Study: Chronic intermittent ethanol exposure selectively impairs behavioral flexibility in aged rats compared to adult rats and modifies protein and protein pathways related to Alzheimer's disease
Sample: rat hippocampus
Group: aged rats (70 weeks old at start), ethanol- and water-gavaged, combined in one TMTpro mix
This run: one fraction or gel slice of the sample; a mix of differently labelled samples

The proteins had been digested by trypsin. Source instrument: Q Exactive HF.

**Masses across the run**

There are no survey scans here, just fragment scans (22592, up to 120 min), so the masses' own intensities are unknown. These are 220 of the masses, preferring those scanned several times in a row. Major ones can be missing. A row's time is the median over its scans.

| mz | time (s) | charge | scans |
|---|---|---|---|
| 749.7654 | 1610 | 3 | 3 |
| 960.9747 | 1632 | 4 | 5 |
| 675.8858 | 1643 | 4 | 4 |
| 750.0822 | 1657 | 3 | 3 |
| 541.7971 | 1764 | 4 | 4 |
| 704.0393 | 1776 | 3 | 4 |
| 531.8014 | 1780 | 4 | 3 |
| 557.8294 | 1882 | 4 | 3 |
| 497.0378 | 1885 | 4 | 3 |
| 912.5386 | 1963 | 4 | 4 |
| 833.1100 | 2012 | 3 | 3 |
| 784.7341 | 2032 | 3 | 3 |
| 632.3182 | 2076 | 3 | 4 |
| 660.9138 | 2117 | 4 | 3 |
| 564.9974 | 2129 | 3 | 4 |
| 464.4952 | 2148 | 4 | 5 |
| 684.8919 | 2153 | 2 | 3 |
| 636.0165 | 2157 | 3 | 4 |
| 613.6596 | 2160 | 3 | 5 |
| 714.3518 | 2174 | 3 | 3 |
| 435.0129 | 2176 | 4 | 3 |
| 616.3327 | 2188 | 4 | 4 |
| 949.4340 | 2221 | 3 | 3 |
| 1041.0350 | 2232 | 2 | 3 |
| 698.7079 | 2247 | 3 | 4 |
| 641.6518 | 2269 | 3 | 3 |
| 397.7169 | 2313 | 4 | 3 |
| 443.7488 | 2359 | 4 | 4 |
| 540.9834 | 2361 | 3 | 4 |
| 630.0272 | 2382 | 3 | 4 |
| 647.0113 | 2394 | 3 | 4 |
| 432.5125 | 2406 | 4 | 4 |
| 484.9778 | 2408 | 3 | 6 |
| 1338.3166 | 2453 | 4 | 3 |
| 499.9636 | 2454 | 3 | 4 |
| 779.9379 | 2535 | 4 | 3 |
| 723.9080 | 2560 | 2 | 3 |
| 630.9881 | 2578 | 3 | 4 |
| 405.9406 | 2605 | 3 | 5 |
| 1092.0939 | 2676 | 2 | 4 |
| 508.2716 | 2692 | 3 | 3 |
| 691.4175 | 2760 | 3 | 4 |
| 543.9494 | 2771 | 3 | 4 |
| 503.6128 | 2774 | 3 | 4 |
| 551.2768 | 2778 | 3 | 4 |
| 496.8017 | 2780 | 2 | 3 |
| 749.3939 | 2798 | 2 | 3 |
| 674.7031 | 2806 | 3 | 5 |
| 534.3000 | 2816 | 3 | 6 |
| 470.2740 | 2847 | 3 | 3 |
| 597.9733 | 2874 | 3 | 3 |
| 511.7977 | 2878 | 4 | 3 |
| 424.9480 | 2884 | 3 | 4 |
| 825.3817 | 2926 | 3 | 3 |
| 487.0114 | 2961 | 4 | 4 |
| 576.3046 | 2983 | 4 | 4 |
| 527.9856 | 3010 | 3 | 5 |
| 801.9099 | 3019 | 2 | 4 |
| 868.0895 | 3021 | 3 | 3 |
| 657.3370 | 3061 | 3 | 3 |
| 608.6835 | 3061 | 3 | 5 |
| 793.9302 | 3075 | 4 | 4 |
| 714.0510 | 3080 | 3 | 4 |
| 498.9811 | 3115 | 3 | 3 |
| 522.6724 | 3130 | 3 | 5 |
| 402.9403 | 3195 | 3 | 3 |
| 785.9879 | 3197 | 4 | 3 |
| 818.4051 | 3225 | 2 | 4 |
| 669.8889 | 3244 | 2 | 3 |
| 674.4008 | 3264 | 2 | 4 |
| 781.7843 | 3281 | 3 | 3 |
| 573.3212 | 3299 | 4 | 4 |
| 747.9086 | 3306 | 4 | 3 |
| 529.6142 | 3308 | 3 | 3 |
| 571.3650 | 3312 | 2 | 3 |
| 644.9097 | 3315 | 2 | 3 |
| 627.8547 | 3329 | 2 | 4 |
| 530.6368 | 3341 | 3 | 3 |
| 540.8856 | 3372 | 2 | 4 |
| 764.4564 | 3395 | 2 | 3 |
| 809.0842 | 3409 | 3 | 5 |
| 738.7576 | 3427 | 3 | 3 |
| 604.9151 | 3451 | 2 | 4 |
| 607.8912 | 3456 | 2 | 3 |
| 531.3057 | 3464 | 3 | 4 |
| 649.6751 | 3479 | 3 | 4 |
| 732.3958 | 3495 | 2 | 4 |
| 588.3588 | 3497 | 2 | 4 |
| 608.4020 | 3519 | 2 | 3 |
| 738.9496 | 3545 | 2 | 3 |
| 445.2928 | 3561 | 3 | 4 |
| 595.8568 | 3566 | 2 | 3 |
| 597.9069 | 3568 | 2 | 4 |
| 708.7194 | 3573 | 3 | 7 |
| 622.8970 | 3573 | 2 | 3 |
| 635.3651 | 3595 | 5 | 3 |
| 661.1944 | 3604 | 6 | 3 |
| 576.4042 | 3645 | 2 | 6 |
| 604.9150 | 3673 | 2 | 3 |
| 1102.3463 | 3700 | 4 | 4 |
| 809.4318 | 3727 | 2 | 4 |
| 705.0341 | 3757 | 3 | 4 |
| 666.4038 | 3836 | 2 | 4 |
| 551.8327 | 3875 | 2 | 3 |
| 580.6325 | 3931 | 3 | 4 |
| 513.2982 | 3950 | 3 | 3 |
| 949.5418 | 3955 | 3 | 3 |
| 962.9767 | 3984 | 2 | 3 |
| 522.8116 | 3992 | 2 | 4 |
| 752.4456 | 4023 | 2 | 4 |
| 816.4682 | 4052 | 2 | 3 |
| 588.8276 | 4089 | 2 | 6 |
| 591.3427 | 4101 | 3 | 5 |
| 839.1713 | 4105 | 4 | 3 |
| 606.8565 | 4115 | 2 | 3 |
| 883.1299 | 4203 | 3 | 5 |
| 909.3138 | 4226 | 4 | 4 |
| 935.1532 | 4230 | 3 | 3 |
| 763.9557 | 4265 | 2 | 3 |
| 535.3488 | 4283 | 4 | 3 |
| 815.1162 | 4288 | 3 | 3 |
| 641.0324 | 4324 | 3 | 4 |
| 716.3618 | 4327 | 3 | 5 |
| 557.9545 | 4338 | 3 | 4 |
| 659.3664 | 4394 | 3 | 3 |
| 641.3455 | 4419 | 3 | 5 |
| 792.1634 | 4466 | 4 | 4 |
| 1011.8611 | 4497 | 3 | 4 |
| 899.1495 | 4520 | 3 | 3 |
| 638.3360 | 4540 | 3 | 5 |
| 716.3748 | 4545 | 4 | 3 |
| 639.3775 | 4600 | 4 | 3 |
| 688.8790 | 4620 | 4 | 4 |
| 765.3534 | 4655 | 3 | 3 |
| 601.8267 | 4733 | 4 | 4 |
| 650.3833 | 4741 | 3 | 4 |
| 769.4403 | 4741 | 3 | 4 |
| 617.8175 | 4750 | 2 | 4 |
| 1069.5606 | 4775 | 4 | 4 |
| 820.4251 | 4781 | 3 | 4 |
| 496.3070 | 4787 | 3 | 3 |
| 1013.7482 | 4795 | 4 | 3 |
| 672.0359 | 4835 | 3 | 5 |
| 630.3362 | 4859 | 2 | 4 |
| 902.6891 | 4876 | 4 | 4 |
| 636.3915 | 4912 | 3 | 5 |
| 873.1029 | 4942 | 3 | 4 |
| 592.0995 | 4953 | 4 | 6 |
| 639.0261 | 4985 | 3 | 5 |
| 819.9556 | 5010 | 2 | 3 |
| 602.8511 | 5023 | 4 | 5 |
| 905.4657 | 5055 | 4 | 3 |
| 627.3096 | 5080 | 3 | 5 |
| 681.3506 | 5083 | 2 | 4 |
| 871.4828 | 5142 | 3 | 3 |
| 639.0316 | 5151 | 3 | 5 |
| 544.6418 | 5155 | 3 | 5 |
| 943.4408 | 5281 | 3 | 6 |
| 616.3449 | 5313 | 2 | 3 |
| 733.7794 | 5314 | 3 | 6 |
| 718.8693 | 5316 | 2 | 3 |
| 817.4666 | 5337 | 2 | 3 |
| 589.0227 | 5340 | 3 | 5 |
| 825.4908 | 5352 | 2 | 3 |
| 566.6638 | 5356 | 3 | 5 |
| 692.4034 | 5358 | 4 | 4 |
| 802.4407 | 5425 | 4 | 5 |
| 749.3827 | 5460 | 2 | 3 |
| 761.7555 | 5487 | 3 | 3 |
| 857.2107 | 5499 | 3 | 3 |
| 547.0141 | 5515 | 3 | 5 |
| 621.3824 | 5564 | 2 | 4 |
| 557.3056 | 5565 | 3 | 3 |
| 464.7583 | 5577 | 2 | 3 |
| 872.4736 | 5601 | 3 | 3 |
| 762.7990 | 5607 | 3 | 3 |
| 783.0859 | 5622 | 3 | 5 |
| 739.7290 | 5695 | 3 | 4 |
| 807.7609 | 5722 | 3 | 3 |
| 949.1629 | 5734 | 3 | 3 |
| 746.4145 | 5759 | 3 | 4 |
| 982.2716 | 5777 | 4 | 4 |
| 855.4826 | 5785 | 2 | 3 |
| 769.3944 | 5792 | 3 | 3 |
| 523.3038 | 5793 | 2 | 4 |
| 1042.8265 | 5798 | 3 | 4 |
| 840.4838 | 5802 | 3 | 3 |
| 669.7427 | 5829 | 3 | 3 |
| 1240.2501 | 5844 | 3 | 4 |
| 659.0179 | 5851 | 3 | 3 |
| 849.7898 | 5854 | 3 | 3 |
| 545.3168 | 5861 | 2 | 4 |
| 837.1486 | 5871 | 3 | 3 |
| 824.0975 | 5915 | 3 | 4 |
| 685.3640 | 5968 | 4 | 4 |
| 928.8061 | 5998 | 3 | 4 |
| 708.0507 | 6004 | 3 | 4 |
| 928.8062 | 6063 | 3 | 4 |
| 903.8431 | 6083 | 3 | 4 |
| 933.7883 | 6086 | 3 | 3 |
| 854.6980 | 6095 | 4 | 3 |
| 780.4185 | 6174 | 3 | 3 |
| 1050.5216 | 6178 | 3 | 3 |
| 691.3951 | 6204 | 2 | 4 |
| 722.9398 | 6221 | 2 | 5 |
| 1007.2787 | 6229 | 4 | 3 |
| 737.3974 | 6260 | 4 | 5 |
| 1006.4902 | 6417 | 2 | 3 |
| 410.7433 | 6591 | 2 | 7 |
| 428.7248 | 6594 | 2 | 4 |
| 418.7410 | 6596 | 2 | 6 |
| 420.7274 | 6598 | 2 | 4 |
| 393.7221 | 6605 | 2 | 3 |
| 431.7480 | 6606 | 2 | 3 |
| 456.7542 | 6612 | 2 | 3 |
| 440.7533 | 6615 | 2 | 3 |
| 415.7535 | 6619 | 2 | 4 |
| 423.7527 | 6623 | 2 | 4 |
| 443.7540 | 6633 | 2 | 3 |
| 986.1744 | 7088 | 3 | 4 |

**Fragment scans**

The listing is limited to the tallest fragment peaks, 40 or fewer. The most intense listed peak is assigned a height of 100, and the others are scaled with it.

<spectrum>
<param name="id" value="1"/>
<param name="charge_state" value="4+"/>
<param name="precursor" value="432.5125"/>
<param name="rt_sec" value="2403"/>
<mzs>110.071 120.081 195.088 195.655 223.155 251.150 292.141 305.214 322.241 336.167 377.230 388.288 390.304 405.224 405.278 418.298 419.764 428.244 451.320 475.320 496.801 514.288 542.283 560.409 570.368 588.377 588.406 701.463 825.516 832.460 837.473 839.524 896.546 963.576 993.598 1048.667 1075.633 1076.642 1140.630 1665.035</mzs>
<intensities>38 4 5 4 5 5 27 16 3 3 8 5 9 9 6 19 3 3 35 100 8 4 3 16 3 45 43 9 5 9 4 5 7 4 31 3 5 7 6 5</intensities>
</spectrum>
Assignment: (+304.21)-IGIM(+15.99)PGHIHK(+304.21) (prob. 0.99)
Labelled peaks: [(475.32, "b2"), (588.38, "y2"), (588.41, "b3"), (110.07, "imm H"), (451.32, "y1"), (292.14, "internal PGH"), (418.30, "b1"), (560.41, "a3"), (305.21, "cleaved tag"), (390.30, "a1"), (405.22, "internal PGHI"), (701.46, "y3"), (496.80, "y6(2+)"), (825.52, "b6-CH4SO"), (251.15, "internal HI"), (195.09, "internal GH"), (223.16, "internal HI-CO"), (1075.63, "y7-CH4SO"), (542.28, "internal PGHIH"), (570.37, "y2-H2O"), (419.76, "y4(2+)")]

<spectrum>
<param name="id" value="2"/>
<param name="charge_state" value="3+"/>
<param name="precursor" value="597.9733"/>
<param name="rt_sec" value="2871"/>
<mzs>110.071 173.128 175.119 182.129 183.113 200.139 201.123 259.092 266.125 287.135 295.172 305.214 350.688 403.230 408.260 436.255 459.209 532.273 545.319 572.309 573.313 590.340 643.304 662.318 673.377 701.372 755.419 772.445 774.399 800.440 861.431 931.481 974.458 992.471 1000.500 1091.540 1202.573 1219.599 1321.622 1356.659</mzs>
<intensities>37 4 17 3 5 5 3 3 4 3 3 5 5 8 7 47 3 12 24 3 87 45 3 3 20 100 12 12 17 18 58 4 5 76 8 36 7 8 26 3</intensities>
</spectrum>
Assignment: (+304.21)-MHQVMSIEEVER (prob. 0.99)
Labelled peaks: [(701.37, "b3"), (573.31, "b2"), (992.47, "y8"), (861.43, "y7"), (436.26, "b1"), (110.07, "imm H"), (1091.54, "y9"), (545.32, "a2"), (673.38, "a3"), (800.44, "b4"), (175.12, "y1"), (774.40, "y6"), (532.27, "y4"), (772.45, "a4"), (403.23, "y3"), (1219.60, "y10"), (1000.50, "b6-H2O"), (408.26, "a1"), (1202.57, "y10-NH3"), (305.21, "cleaved tag"), (974.46, "y8-H2O"), (183.11, "internal SI-H2O"), (931.48, "b5"), (266.13, "internal HQ"), (173.13, "internal SI-CO"), (1356.66, "y11"), (287.14, "y2-NH3"), (259.09, "internal EE"), (459.21, "internal SIEE"), (643.30, "y5-H2O"), (201.12, "internal SI")]

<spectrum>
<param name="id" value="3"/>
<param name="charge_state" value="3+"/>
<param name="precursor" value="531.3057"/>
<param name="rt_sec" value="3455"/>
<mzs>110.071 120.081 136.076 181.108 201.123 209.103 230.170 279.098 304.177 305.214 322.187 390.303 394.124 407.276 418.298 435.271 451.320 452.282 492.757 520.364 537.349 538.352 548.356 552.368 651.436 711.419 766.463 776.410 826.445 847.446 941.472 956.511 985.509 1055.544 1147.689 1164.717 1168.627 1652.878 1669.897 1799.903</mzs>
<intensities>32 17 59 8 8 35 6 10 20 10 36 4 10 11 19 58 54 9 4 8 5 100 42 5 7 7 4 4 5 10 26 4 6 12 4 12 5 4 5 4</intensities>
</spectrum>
Assignment: HALIIYDDLSK(+304.21) (prob. 0.99)
Labelled peaks: [(538.35, "y2"), (136.08, "imm Y"), (435.27, "b4"), (451.32, "y1"), (548.36, "b5"), (322.19, "b3"), (209.10, "b2"), (110.07, "imm H"), (941.47, "b8"), (304.18, "b3-H2O"), (407.28, "a4"), (394.12, "internal YDD"), (305.21, "cleaved tag"), (279.10, "internal YD"), (201.12, "internal LS"), (181.11, "a2"), (520.36, "a5"), (711.42, "b6"), (651.44, "y3"), (826.45, "b7"), (766.46, "y4")]

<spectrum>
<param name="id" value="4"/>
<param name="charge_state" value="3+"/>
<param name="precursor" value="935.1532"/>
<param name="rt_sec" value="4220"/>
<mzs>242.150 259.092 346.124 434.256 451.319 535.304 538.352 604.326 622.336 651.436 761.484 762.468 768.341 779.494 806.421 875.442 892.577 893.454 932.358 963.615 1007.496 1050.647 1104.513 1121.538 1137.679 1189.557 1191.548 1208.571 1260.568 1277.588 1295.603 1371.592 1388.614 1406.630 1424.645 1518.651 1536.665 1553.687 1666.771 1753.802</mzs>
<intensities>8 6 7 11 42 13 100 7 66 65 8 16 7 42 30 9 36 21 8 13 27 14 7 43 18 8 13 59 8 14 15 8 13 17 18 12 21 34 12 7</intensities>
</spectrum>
Assignment: (+304.21)-ETSPSSNNSSEELSSALQLSK(+304.21) (prob. 0.99)
Labelled peaks: [(538.35, "y2"), (622.34, "b3"), (651.44, "y3"), (1208.57, "b9"), (1121.54, "b8"), (779.49, "y4"), (451.32, "y1"), (892.58, "y5"), (1553.69, "b12"), (806.42, "b5"), (1007.50, "b7"), (1536.67, "b12-NH3"), (893.45, "b6"), (1137.68, "y8"), (1424.65, "b11"), (1406.63, "b11-H2O"), (762.47, "y4-NH3"), (1295.60, "b10"), (1277.59, "b10-H2O"), (1050.65, "y7"), (535.30, "b2"), (963.62, "y6"), (1191.55, "b9-NH3"), (1666.77, "b13"), (434.26, "b1"), (875.44, "b6-H2O"), (761.48, "y4-H2O"), (242.15, "internal LQ"), (346.12, "internal SEE"), (604.33, "b3-H2O"), (1753.80, "b14"), (1104.51, "b8-NH3"), (259.09, "internal EE")]

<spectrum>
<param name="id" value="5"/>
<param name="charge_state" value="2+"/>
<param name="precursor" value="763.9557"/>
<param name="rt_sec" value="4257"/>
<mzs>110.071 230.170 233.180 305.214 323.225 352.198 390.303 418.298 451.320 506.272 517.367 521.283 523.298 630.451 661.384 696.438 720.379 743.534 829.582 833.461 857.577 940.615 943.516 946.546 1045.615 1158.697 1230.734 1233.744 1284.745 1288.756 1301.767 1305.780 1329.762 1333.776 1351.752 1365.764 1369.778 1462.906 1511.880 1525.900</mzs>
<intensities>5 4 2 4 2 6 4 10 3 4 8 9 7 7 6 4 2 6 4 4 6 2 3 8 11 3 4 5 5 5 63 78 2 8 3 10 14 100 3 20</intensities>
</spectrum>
Assignment: (+304.21)-LVLLNM(+15.99)PGPPR (prob. 0.90)
Labelled peaks: [(1045.62, "y10-CH4SO"), (418.30, "b1"), (517.37, "b2"), (946.55, "y9-CH4SO"), (630.45, "b3"), (523.30, "y5"), (857.58, "b5"), (352.20, "y3-NH3"), (743.53, "b4"), (305.21, "cleaved tag"), (829.58, "a5"), (390.30, "a1"), (506.27, "y5-NH3"), (833.46, "y8-CH4SO"), (1158.70, "b8"), (720.38, "y7-CH4SO"), (940.62, "b6-CH4SO")]

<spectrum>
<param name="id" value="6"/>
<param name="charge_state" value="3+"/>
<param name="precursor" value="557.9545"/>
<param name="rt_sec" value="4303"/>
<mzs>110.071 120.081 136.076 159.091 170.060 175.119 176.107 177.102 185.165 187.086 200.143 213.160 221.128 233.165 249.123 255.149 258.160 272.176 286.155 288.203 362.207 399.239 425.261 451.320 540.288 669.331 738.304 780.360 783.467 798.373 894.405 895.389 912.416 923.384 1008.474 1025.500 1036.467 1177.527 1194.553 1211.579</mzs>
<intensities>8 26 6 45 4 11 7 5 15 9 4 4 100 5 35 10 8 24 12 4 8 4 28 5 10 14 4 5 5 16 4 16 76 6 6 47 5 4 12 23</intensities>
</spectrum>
Assignment: TFLVWINEEDHLR (prob. 0.99)
Labelled peaks: [(221.13, "a2"), (912.42, "y7"), (1025.50, "y8"), (159.09, "imm W"), (249.12, "b2"), (425.26, "y3"), (120.08, "imm F"), (1211.58, "y9"), (798.37, "y6"), (895.39, "y7-NH3"), (185.17, "internal LV-CO"), (669.33, "y5"), (286.16, "internal VW"), (1194.55, "y9-NH3"), (175.12, "y1"), (540.29, "y4"), (110.07, "imm H"), (258.16, "internal VW-CO"), (362.21, "b3"), (1008.47, "y8-NH3"), (780.36, "y6-H2O"), (288.20, "y2"), (213.16, "internal LV"), (399.24, "internal LVW"), (894.41, "y7-H2O")]

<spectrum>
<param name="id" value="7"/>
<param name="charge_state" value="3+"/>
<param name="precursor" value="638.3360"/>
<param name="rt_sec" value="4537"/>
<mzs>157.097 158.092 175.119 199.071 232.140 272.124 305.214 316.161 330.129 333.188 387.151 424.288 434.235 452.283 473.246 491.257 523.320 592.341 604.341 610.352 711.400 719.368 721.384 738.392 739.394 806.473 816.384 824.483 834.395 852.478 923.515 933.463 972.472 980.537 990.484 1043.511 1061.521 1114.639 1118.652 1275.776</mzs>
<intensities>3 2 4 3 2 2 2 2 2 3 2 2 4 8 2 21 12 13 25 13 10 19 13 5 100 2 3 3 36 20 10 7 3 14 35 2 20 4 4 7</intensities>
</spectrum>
Assignment: (+304.21)-FASEIAGVDDLGTTGR (prob. 0.99)
Labelled peaks: [(739.39, "b4"), (834.40, "y8"), (990.48, "y10"), (604.34, "y6"), (491.26, "y5"), (1061.52, "y11"), (852.48, "b5"), (719.37, "y7"), (980.54, "b7"), (721.38, "b4-H2O"), (592.34, "b3-H2O"), (610.35, "b3"), (523.32, "b2"), (711.40, "a4"), (923.52, "b6"), (452.28, "b1"), (933.46, "y9"), (434.24, "y4"), (175.12, "y1"), (972.47, "y10-H2O"), (824.48, "a5"), (333.19, "y3"), (157.10, "internal GV"), (816.38, "y8-H2O"), (232.14, "y2"), (1043.51, "y11-H2O"), (316.16, "y3-NH3"), (158.09, "y1-NH3"), (305.21, "cleaved tag"), (330.13, "internal VDD"), (473.25, "y5-H2O"), (424.29, "a1"), (387.15, "internal GVDD"), (272.12, "internal GVD")]

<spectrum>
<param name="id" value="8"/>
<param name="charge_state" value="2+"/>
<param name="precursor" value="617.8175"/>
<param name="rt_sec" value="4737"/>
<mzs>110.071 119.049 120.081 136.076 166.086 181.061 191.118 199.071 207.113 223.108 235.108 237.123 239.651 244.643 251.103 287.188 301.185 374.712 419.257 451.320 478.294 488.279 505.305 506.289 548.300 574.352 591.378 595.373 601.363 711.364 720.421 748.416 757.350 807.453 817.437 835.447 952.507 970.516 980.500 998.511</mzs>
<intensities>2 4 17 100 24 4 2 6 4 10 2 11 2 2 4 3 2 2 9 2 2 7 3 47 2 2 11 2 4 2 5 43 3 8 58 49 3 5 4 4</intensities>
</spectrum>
Assignment: (+304.21)-NSLESYAF (prob. 0.99)
Labelled peaks: [(136.08, "imm Y"), (817.44, "b5-H2O"), (835.45, "b5"), (506.29, "b2"), (748.42, "b4"), (166.09, "y1"), (120.08, "imm F"), (591.38, "a3"), (237.12, "y2"), (223.11, "internal SY-CO"), (419.26, "b1"), (807.45, "a5"), (488.28, "b2-H2O"), (970.52, "a6"), (720.42, "a4"), (207.11, "internal YA-CO"), (251.10, "internal SY"), (601.36, "b3-H2O"), (998.51, "b6"), (980.50, "b6-H2O"), (478.29, "a2"), (235.11, "internal YA")]

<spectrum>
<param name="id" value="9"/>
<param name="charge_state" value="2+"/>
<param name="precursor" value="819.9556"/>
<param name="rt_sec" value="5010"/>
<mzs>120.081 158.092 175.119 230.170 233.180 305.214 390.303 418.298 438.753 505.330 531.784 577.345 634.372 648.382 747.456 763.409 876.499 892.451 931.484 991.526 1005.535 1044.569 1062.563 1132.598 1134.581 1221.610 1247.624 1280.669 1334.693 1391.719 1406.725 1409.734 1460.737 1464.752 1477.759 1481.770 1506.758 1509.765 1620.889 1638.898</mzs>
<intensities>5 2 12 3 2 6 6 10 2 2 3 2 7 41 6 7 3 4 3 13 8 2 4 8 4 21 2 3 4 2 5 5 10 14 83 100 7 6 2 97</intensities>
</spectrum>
Assignment: (+304.21)-ISEIEDAAFLAR (prob. 0.99)
Labelled peaks: [(1638.90, "precursor"), (648.38, "y6"), (1221.61, "y11"), (991.53, "b6"), (175.12, "y1"), (418.30, "b1"), (1005.54, "y9"), (634.37, "b3"), (763.41, "y7"), (747.46, "b4"), (390.30, "a1"), (305.21, "cleaved tag"), (120.08, "imm F"), (892.45, "y8"), (1134.58, "y10"), (1062.56, "b7"), (1280.67, "b9"), (876.50, "b5"), (505.33, "b2"), (577.35, "y5"), (158.09, "y1-NH3")]

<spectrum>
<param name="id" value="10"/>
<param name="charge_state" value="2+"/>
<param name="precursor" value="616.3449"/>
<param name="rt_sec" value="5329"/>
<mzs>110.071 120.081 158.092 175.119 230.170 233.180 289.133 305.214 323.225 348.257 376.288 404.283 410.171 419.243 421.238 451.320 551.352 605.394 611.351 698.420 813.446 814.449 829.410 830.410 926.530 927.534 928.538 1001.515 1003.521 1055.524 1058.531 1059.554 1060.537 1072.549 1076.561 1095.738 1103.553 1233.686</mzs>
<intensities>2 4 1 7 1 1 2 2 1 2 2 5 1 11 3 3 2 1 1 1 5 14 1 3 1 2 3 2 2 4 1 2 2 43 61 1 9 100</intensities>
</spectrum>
Assignment: (+304.21)-VFFDLMR (prob. 0.90)
Labelled peaks: [(419.24, "y3"), (175.12, "y1"), (404.28, "b1"), (813.45, "b4"), (120.08, "imm F"), (551.35, "b2"), (305.21, "cleaved tag"), (289.13, "y2-NH3"), (376.29, "a1"), (698.42, "b3"), (926.53, "b5"), (158.09, "y1-NH3")]

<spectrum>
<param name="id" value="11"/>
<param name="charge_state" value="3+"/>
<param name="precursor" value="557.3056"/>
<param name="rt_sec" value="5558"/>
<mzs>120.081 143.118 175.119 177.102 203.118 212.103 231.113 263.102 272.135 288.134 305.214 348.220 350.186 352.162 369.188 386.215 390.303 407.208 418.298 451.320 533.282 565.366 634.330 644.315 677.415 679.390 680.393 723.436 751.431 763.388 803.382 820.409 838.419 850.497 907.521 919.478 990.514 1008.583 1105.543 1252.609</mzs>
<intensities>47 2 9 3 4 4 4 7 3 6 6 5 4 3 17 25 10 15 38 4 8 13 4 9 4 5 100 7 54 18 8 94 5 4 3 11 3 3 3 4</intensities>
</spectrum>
Assignment: (+304.21)-IFDAVGFT(-18.01)FPNR (prob. 0.60)
Labelled peaks: [(680.39, "b3"), (820.41, "y7"), (751.43, "b4"), (120.08, "imm F"), (418.30, "b1"), (386.22, "y3"), (763.39, "y6"), (369.19, "y3-NH3"), (565.37, "b2"), (919.48, "y8"), (390.30, "a1"), (175.12, "y1"), (533.28, "y4"), (803.38, "y7-NH3"), (723.44, "a4"), (263.10, "internal FD"), (305.21, "cleaved tag"), (288.13, "internal GFT(-18.01)"), (1252.61, "y11"), (212.10, "internal PN"), (231.11, "internal FT(-18.01)"), (203.12, "internal FT(-18.01)-CO"), (850.50, "b5"), (272.14, "y2-NH3"), (990.51, "y9"), (907.52, "b6"), (1105.54, "y10")]

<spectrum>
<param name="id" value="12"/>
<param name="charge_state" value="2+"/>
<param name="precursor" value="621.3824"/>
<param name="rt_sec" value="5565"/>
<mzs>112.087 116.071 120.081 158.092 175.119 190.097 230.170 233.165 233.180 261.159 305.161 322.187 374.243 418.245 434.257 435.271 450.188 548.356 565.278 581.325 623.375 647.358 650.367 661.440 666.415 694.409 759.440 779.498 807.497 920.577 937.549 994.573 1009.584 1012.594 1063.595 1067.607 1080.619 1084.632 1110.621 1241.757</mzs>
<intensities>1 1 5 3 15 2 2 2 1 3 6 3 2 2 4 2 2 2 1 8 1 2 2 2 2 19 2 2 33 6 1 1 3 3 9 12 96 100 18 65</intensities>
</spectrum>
Assignment: (+304.21)-EFLLIFR (prob. 0.99)
Labelled peaks: [(1241.76, "precursor"), (807.50, "b4"), (694.41, "b3"), (175.12, "y1"), (581.33, "b2"), (305.16, "y2-NH3"), (920.58, "b5"), (120.08, "imm F"), (434.26, "b1"), (322.19, "y2"), (158.09, "y1-NH3"), (661.44, "y5"), (374.24, "internal FLL"), (548.36, "y4"), (666.42, "a3"), (435.27, "y3"), (418.25, "y3-NH3"), (779.50, "a4"), (112.09, "imm R-NH3")]

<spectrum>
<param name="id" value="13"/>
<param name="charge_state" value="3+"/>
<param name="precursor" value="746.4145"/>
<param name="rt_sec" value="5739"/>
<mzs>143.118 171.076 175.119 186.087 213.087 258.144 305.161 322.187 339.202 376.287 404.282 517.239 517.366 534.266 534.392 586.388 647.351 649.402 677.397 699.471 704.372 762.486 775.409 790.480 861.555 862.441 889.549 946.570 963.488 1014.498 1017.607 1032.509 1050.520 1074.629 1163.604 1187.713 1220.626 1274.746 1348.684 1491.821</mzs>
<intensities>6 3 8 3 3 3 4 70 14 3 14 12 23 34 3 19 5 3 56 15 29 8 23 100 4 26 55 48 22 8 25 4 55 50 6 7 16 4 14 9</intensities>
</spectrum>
Assignment: (+304.21)-VIC(+57.02)LVGAGISTSAGIPDFR (prob. 0.99)
Labelled peaks: [(790.48, "b4"), (322.19, "y2"), (677.40, "b3"), (1050.52, "y10"), (889.55, "b5"), (1074.63, "b8"), (946.57, "b6"), (534.27, "y4"), (704.37, "y6"), (862.44, "y8"), (1017.61, "b7"), (775.41, "y7"), (517.37, "b2"), (963.49, "y9"), (1220.63, "y12"), (1348.68, "y14"), (404.28, "b1"), (339.20, "internal AGIP"), (517.24, "y4-NH3"), (175.12, "y1"), (762.49, "a4"), (1187.71, "b9"), (1163.60, "y11"), (647.35, "y5"), (861.56, "a5"), (305.16, "y2-NH3"), (1032.51, "y10-H2O"), (1274.75, "b10"), (213.09, "internal PD"), (649.40, "a3"), (376.29, "a1"), (258.14, "internal GIS"), (186.09, "internal GAG")]

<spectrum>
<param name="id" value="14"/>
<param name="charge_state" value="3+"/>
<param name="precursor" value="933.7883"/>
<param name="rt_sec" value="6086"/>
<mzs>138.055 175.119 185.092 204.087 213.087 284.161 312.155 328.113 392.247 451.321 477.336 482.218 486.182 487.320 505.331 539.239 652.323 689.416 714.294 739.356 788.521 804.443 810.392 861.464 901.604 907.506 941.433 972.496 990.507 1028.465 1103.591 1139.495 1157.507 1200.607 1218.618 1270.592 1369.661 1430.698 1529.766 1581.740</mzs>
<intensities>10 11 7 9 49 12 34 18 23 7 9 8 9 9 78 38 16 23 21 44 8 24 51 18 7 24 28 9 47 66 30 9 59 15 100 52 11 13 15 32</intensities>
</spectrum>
Assignment: (+304.21)-SLPSN(+0.98)GELDPDVLESMASLGC(+57.02)FR (prob. 0.99)
Labelled peaks: [(1218.62, "b9"), (505.33, "b2"), (1028.47, "y9"), (1157.51, "y10"), (1270.59, "y11"), (810.39, "y7"), (213.09, "internal DP"), (990.51, "b7"), (739.36, "y6"), (539.24, "y4"), (312.16, "internal PDV"), (1581.74, "y14"), (1103.59, "b8"), (941.43, "y8"), (804.44, "b5"), (689.42, "b4"), (392.25, "b1"), (328.11, "internal DPD"), (861.46, "b6"), (652.32, "y5"), (1529.77, "b12"), (1200.61, "b9-H2O"), (1430.70, "b11"), (1369.66, "y12"), (175.12, "y1"), (972.50, "b7-H2O"), (486.18, "internal PSN(+0.98)GE"), (477.34, "a2"), (1139.50, "y10-H2O"), (487.32, "b2-H2O"), (482.22, "y3"), (185.09, "internal PS")]

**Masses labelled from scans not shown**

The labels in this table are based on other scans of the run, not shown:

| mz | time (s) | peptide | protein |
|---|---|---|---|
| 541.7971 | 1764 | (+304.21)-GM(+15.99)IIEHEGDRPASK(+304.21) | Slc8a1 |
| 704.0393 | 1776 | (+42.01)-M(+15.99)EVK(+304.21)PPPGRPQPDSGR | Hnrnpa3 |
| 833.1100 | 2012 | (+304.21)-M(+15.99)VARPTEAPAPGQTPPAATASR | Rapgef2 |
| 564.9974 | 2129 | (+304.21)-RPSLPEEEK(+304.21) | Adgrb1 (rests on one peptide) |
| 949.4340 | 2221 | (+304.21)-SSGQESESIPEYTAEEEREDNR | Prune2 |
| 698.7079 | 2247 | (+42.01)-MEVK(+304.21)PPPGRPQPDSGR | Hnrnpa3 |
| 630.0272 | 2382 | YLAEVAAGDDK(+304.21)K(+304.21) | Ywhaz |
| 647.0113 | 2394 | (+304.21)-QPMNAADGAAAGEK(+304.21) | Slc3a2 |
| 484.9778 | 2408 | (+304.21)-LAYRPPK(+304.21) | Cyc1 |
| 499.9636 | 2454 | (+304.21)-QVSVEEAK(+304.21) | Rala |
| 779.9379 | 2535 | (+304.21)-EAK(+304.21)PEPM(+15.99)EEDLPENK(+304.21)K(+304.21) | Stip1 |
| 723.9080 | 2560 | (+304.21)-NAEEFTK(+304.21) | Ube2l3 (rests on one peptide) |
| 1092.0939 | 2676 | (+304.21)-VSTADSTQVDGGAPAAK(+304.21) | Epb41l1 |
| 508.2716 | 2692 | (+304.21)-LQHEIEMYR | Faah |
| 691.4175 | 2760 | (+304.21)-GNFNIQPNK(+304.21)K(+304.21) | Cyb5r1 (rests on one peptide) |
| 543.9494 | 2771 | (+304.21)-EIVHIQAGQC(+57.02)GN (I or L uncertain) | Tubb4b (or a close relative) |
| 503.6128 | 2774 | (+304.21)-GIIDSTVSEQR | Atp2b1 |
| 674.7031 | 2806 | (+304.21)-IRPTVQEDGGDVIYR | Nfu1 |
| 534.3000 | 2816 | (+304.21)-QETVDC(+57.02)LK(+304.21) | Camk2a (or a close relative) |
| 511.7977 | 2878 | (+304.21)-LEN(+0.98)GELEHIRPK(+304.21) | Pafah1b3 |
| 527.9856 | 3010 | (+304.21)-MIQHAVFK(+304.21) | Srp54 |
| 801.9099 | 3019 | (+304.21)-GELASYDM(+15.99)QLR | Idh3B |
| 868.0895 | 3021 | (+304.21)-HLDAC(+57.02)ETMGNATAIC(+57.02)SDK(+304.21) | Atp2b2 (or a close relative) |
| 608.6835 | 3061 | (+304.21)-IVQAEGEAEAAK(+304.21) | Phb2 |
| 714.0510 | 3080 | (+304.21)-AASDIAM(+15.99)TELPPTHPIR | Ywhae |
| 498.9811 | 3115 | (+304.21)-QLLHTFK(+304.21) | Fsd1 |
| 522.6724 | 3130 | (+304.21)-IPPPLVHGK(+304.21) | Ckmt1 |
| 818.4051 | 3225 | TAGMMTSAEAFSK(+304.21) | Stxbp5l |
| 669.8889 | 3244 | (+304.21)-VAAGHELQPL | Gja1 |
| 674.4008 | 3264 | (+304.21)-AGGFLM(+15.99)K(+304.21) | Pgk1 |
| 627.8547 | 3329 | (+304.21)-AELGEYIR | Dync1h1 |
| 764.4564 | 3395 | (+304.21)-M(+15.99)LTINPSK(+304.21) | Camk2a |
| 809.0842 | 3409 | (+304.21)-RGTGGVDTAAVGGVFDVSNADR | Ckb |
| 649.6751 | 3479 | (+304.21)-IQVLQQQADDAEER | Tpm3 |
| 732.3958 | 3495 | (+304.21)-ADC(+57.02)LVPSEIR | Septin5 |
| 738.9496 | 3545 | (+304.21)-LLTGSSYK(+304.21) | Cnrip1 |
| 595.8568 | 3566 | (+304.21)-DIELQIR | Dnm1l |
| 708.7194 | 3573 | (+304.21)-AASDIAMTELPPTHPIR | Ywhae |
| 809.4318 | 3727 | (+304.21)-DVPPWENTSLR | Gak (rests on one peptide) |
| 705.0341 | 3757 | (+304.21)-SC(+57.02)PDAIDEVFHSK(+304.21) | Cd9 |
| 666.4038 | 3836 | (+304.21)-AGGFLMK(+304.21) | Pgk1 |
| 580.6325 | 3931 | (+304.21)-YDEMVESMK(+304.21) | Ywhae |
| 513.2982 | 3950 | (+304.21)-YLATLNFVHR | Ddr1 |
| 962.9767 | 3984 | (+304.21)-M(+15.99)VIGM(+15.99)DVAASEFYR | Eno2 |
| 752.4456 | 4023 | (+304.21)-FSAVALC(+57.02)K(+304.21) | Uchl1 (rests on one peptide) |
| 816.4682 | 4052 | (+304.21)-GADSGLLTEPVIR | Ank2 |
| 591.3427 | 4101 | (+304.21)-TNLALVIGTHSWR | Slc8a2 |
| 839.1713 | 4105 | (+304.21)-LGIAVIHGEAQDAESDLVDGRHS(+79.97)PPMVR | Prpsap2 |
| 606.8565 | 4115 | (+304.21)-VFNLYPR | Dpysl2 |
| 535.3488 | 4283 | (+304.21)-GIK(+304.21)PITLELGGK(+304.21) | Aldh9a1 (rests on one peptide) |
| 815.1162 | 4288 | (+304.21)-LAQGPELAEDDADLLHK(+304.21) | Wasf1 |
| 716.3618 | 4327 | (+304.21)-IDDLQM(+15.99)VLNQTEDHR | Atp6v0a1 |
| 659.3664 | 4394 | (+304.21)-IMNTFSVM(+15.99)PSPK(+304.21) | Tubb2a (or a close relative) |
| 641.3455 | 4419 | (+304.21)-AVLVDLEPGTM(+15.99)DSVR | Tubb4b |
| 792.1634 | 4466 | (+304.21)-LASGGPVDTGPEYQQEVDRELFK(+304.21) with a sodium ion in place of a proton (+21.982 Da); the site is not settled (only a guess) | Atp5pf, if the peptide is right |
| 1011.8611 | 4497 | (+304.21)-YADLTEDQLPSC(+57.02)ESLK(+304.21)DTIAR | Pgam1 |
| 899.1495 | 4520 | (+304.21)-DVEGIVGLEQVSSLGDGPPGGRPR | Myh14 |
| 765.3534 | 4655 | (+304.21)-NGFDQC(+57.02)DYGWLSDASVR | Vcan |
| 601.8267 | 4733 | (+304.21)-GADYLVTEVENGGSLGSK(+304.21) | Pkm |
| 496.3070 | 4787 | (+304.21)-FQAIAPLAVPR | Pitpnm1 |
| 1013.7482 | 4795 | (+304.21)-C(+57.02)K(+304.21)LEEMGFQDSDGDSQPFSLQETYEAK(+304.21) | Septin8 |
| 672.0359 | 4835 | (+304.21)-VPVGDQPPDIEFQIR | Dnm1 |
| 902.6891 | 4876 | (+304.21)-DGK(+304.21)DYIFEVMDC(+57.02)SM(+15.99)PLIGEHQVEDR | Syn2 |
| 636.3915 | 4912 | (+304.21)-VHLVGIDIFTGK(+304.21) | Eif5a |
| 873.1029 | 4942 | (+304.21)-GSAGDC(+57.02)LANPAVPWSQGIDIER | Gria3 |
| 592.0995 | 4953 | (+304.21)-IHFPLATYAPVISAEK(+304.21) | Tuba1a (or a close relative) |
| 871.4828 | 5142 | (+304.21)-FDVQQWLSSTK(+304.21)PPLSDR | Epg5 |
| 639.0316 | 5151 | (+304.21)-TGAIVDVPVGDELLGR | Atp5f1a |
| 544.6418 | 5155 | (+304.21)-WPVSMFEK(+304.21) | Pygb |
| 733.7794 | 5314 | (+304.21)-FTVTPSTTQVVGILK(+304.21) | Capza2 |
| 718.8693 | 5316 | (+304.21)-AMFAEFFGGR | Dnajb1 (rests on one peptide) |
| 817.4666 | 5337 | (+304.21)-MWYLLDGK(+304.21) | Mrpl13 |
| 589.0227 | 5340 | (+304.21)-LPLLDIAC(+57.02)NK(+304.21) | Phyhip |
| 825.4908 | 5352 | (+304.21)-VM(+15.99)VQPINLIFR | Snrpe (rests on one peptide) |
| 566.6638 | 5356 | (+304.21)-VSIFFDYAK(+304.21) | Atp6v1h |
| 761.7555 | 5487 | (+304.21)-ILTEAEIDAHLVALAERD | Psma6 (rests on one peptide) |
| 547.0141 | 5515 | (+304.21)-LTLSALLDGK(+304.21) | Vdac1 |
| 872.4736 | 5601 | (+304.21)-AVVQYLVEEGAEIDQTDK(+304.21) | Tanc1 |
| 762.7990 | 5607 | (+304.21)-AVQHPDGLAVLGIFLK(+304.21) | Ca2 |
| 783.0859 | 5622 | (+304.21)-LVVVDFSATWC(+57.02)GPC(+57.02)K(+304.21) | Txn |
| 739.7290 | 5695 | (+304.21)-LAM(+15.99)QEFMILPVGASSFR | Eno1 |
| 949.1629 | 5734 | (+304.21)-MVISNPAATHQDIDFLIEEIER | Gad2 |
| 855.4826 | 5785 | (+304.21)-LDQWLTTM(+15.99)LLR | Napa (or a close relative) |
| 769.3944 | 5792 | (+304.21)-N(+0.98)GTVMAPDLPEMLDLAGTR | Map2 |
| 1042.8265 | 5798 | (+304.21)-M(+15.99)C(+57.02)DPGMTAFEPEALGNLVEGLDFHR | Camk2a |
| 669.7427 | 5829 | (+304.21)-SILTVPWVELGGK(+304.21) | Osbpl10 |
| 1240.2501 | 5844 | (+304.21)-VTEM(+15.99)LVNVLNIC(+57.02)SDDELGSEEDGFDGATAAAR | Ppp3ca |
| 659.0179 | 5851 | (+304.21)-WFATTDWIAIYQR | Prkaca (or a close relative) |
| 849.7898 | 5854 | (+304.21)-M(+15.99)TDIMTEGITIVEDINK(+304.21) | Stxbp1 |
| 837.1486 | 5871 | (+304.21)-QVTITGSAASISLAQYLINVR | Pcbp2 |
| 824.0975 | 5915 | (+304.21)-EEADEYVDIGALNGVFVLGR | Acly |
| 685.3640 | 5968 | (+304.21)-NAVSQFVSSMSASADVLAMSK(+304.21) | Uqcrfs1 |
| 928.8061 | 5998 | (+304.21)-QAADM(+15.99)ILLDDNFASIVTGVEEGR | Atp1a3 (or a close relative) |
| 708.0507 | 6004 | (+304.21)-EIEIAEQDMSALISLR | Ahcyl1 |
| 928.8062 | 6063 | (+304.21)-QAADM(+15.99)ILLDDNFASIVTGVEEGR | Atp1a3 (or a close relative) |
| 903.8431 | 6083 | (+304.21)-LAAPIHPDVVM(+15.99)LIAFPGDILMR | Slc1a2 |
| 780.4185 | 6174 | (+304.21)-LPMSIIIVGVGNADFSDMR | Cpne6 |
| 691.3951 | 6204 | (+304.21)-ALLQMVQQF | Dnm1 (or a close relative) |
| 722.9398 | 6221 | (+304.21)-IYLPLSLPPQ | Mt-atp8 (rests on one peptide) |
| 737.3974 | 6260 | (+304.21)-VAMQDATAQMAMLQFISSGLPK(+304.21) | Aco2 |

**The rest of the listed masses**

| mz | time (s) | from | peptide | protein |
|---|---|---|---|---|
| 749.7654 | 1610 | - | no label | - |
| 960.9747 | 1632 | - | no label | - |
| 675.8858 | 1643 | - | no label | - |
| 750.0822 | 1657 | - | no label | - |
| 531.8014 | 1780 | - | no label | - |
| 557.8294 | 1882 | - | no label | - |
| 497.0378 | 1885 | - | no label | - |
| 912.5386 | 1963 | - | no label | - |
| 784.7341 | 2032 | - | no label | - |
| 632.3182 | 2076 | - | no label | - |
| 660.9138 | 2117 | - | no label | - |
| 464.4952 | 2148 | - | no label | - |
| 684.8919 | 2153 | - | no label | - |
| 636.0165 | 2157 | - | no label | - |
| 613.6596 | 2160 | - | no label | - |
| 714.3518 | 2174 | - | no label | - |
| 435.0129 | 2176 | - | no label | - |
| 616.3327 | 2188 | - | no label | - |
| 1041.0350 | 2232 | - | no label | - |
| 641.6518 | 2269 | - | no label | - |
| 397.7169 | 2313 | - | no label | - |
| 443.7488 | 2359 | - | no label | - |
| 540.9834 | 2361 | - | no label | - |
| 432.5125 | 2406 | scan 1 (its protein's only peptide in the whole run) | (+304.21)-IGIM(+15.99)PGHIHK(+304.21) | Suclg1 (rests on one peptide) |
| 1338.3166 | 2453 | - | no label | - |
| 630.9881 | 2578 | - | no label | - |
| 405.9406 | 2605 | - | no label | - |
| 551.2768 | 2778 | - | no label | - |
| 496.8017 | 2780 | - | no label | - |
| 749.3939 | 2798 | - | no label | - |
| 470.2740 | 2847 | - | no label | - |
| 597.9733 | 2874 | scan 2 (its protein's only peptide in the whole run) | (+304.21)-MHQVMSIEEVER | Chmp6 (rests on one peptide) |
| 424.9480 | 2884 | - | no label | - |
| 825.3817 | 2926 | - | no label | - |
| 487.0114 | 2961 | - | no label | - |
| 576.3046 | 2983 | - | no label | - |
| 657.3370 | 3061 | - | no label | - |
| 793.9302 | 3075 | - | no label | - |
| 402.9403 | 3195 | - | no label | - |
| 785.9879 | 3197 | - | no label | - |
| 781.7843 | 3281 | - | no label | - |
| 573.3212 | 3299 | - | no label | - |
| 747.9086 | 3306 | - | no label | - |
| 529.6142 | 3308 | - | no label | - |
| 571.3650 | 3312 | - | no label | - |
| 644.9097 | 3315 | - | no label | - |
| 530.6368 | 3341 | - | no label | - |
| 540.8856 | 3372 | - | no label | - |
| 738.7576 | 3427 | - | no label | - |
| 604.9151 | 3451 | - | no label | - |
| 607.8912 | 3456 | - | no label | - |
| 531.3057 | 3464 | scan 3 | HALIIYDDLSK(+304.21) | Atp5f1a |
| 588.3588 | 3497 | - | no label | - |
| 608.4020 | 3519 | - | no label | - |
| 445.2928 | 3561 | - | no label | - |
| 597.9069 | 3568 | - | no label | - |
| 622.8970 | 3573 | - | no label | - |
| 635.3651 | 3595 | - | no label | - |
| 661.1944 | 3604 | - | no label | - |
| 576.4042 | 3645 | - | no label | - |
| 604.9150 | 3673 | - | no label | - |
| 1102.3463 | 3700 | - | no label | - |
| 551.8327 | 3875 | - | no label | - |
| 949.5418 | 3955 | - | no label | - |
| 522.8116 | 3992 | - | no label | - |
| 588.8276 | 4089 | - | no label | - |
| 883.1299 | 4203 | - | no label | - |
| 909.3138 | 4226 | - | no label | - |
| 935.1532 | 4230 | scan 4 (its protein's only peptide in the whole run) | (+304.21)-ETSPSSNNSSEELSSALQLSK(+304.21) | Necab1 (rests on one peptide) |
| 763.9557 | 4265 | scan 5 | (+304.21)-LVLLNM(+15.99)PGPPR | Slc12a5 |
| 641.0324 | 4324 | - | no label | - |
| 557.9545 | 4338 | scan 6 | TFLVWINEEDHLR | Ckb |
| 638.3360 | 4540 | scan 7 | (+304.21)-FASEIAGVDDLGTTGR | Ndufs1 |
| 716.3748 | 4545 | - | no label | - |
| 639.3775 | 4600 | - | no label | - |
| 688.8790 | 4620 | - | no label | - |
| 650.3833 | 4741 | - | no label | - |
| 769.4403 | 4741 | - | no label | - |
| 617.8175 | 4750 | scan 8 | (+304.21)-NSLESYAF | Hspa8 |
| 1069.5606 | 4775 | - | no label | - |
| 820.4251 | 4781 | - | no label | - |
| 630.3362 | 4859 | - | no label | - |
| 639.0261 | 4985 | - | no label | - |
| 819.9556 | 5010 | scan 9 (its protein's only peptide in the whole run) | (+304.21)-ISEIEDAAFLAR | Erlin1 (rests on one peptide) |
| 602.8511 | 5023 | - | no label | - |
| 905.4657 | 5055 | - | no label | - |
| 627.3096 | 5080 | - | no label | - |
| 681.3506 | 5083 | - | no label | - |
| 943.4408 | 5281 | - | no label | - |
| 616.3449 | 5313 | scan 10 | (+304.21)-VFFDLMR | Rala (or a close relative) |
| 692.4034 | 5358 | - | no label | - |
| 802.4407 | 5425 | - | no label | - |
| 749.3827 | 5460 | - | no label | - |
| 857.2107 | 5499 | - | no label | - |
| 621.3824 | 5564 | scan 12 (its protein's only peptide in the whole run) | (+304.21)-EFLLIFR | Efhd2 (rests on one peptide) |
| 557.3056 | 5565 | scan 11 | (+304.21)-IFDAVGFT(-18.01)FPNR (uncertain) | Ncdn, if the peptide is right |
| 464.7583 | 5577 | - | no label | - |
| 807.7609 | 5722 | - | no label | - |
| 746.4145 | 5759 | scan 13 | (+304.21)-VIC(+57.02)LVGAGISTSAGIPDFR | Sirt2 |
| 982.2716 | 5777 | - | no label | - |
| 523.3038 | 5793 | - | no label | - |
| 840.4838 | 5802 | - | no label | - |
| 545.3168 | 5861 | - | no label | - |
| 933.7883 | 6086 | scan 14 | (+304.21)-SLPSN(+0.98)GELDPDVLESMASLGC(+57.02)FR | Brsk1 |
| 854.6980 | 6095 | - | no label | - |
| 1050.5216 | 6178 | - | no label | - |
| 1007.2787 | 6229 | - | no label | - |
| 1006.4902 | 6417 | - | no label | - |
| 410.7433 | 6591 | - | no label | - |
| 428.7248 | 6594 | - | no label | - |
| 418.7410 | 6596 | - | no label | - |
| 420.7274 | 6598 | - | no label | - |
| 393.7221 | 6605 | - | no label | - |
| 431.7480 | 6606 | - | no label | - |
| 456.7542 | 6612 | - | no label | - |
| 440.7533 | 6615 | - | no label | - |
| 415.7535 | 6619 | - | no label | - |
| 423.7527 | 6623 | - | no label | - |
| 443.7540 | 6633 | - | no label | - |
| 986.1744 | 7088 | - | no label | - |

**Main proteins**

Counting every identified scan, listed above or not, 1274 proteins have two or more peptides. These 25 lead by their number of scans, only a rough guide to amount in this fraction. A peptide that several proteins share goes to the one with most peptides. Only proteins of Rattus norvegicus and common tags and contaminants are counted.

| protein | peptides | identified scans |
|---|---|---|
| Tubulin alpha-1A chain (Tuba1a, P68370) (or a close relative) | 25 | 72 |
| Spectrin alpha chain, non-erythrocytic 1 (Sptan1, P16086) | 34 | 67 |
| Tubulin beta-4B chain (Tubb4b, Q6P9T8) | 27 | 65 |
| Sodium/potassium-transporting ATPase subunit alpha-3 (Atp1a3, P06687) | 22 | 55 |
| Dihydropyrimidinase-related protein 2 (Dpysl2, P47942) | 12 | 51 |
| Spectrin beta chain (Sptbn1, A6JQC5) | 25 | 48 |
| Calcium/calmodulin-dependent protein kinase type II subunit alpha (Camk2a, P11275) | 10 | 46 |
| Microtubule-associated protein 2 (Map2, P15146) | 22 | 45 |
| Non-selective voltage-gated ion channel VDAC1 (Vdac1, Q9Z2L0) | 8 | 42 |
| 14-3-3 protein epsilon (Ywhae, P62260) | 8 | 40 |
| ADP-ribosylation factor 1 (Arf1, P84079) (or a close relative) | 6 | 39 |
| Cytoplasmic dynein 1 heavy chain 1 (Dync1h1, P38650) | 25 | 36 |
| Clathrin heavy chain 1 (Cltc, P11442) | 22 | 36 |
| Actin, cytoplasmic 2 (Actg1, P63259) | 14 | 34 |
| Excitatory amino acid transporter 2 (Slc1a2, P31596) | 14 | 34 |
| Ankyrin 2 (Ank2, F1M5N3) | 15 | 30 |
| Dynamin-1 (Dnm1, P21575) | 17 | 29 |
| Spectrin beta chain, non-erythrocytic 2 (Sptbn2, Q9QWN8) | 19 | 28 |
| Hexokinase-1 (Hk1, P05708) | 11 | 27 |
| Syntaxin-binding protein 1 (Stxbp1, P61765) | 7 | 27 |
| Microtubule-associated protein 1A (Map1a, P34926) | 15 | 25 |
| Alpha-enolase (Eno1, P04764) | 9 | 25 |
| Synapsin-2 (Syn2, Q63537) | 10 | 24 |
| Vesicle-fusing ATPase (Nsf, Q9QUL6) | 12 | 23 |
| ATP synthase F(1) complex subunit alpha, mitochondrial (Atp5f1a, P15999) | 11 | 23 |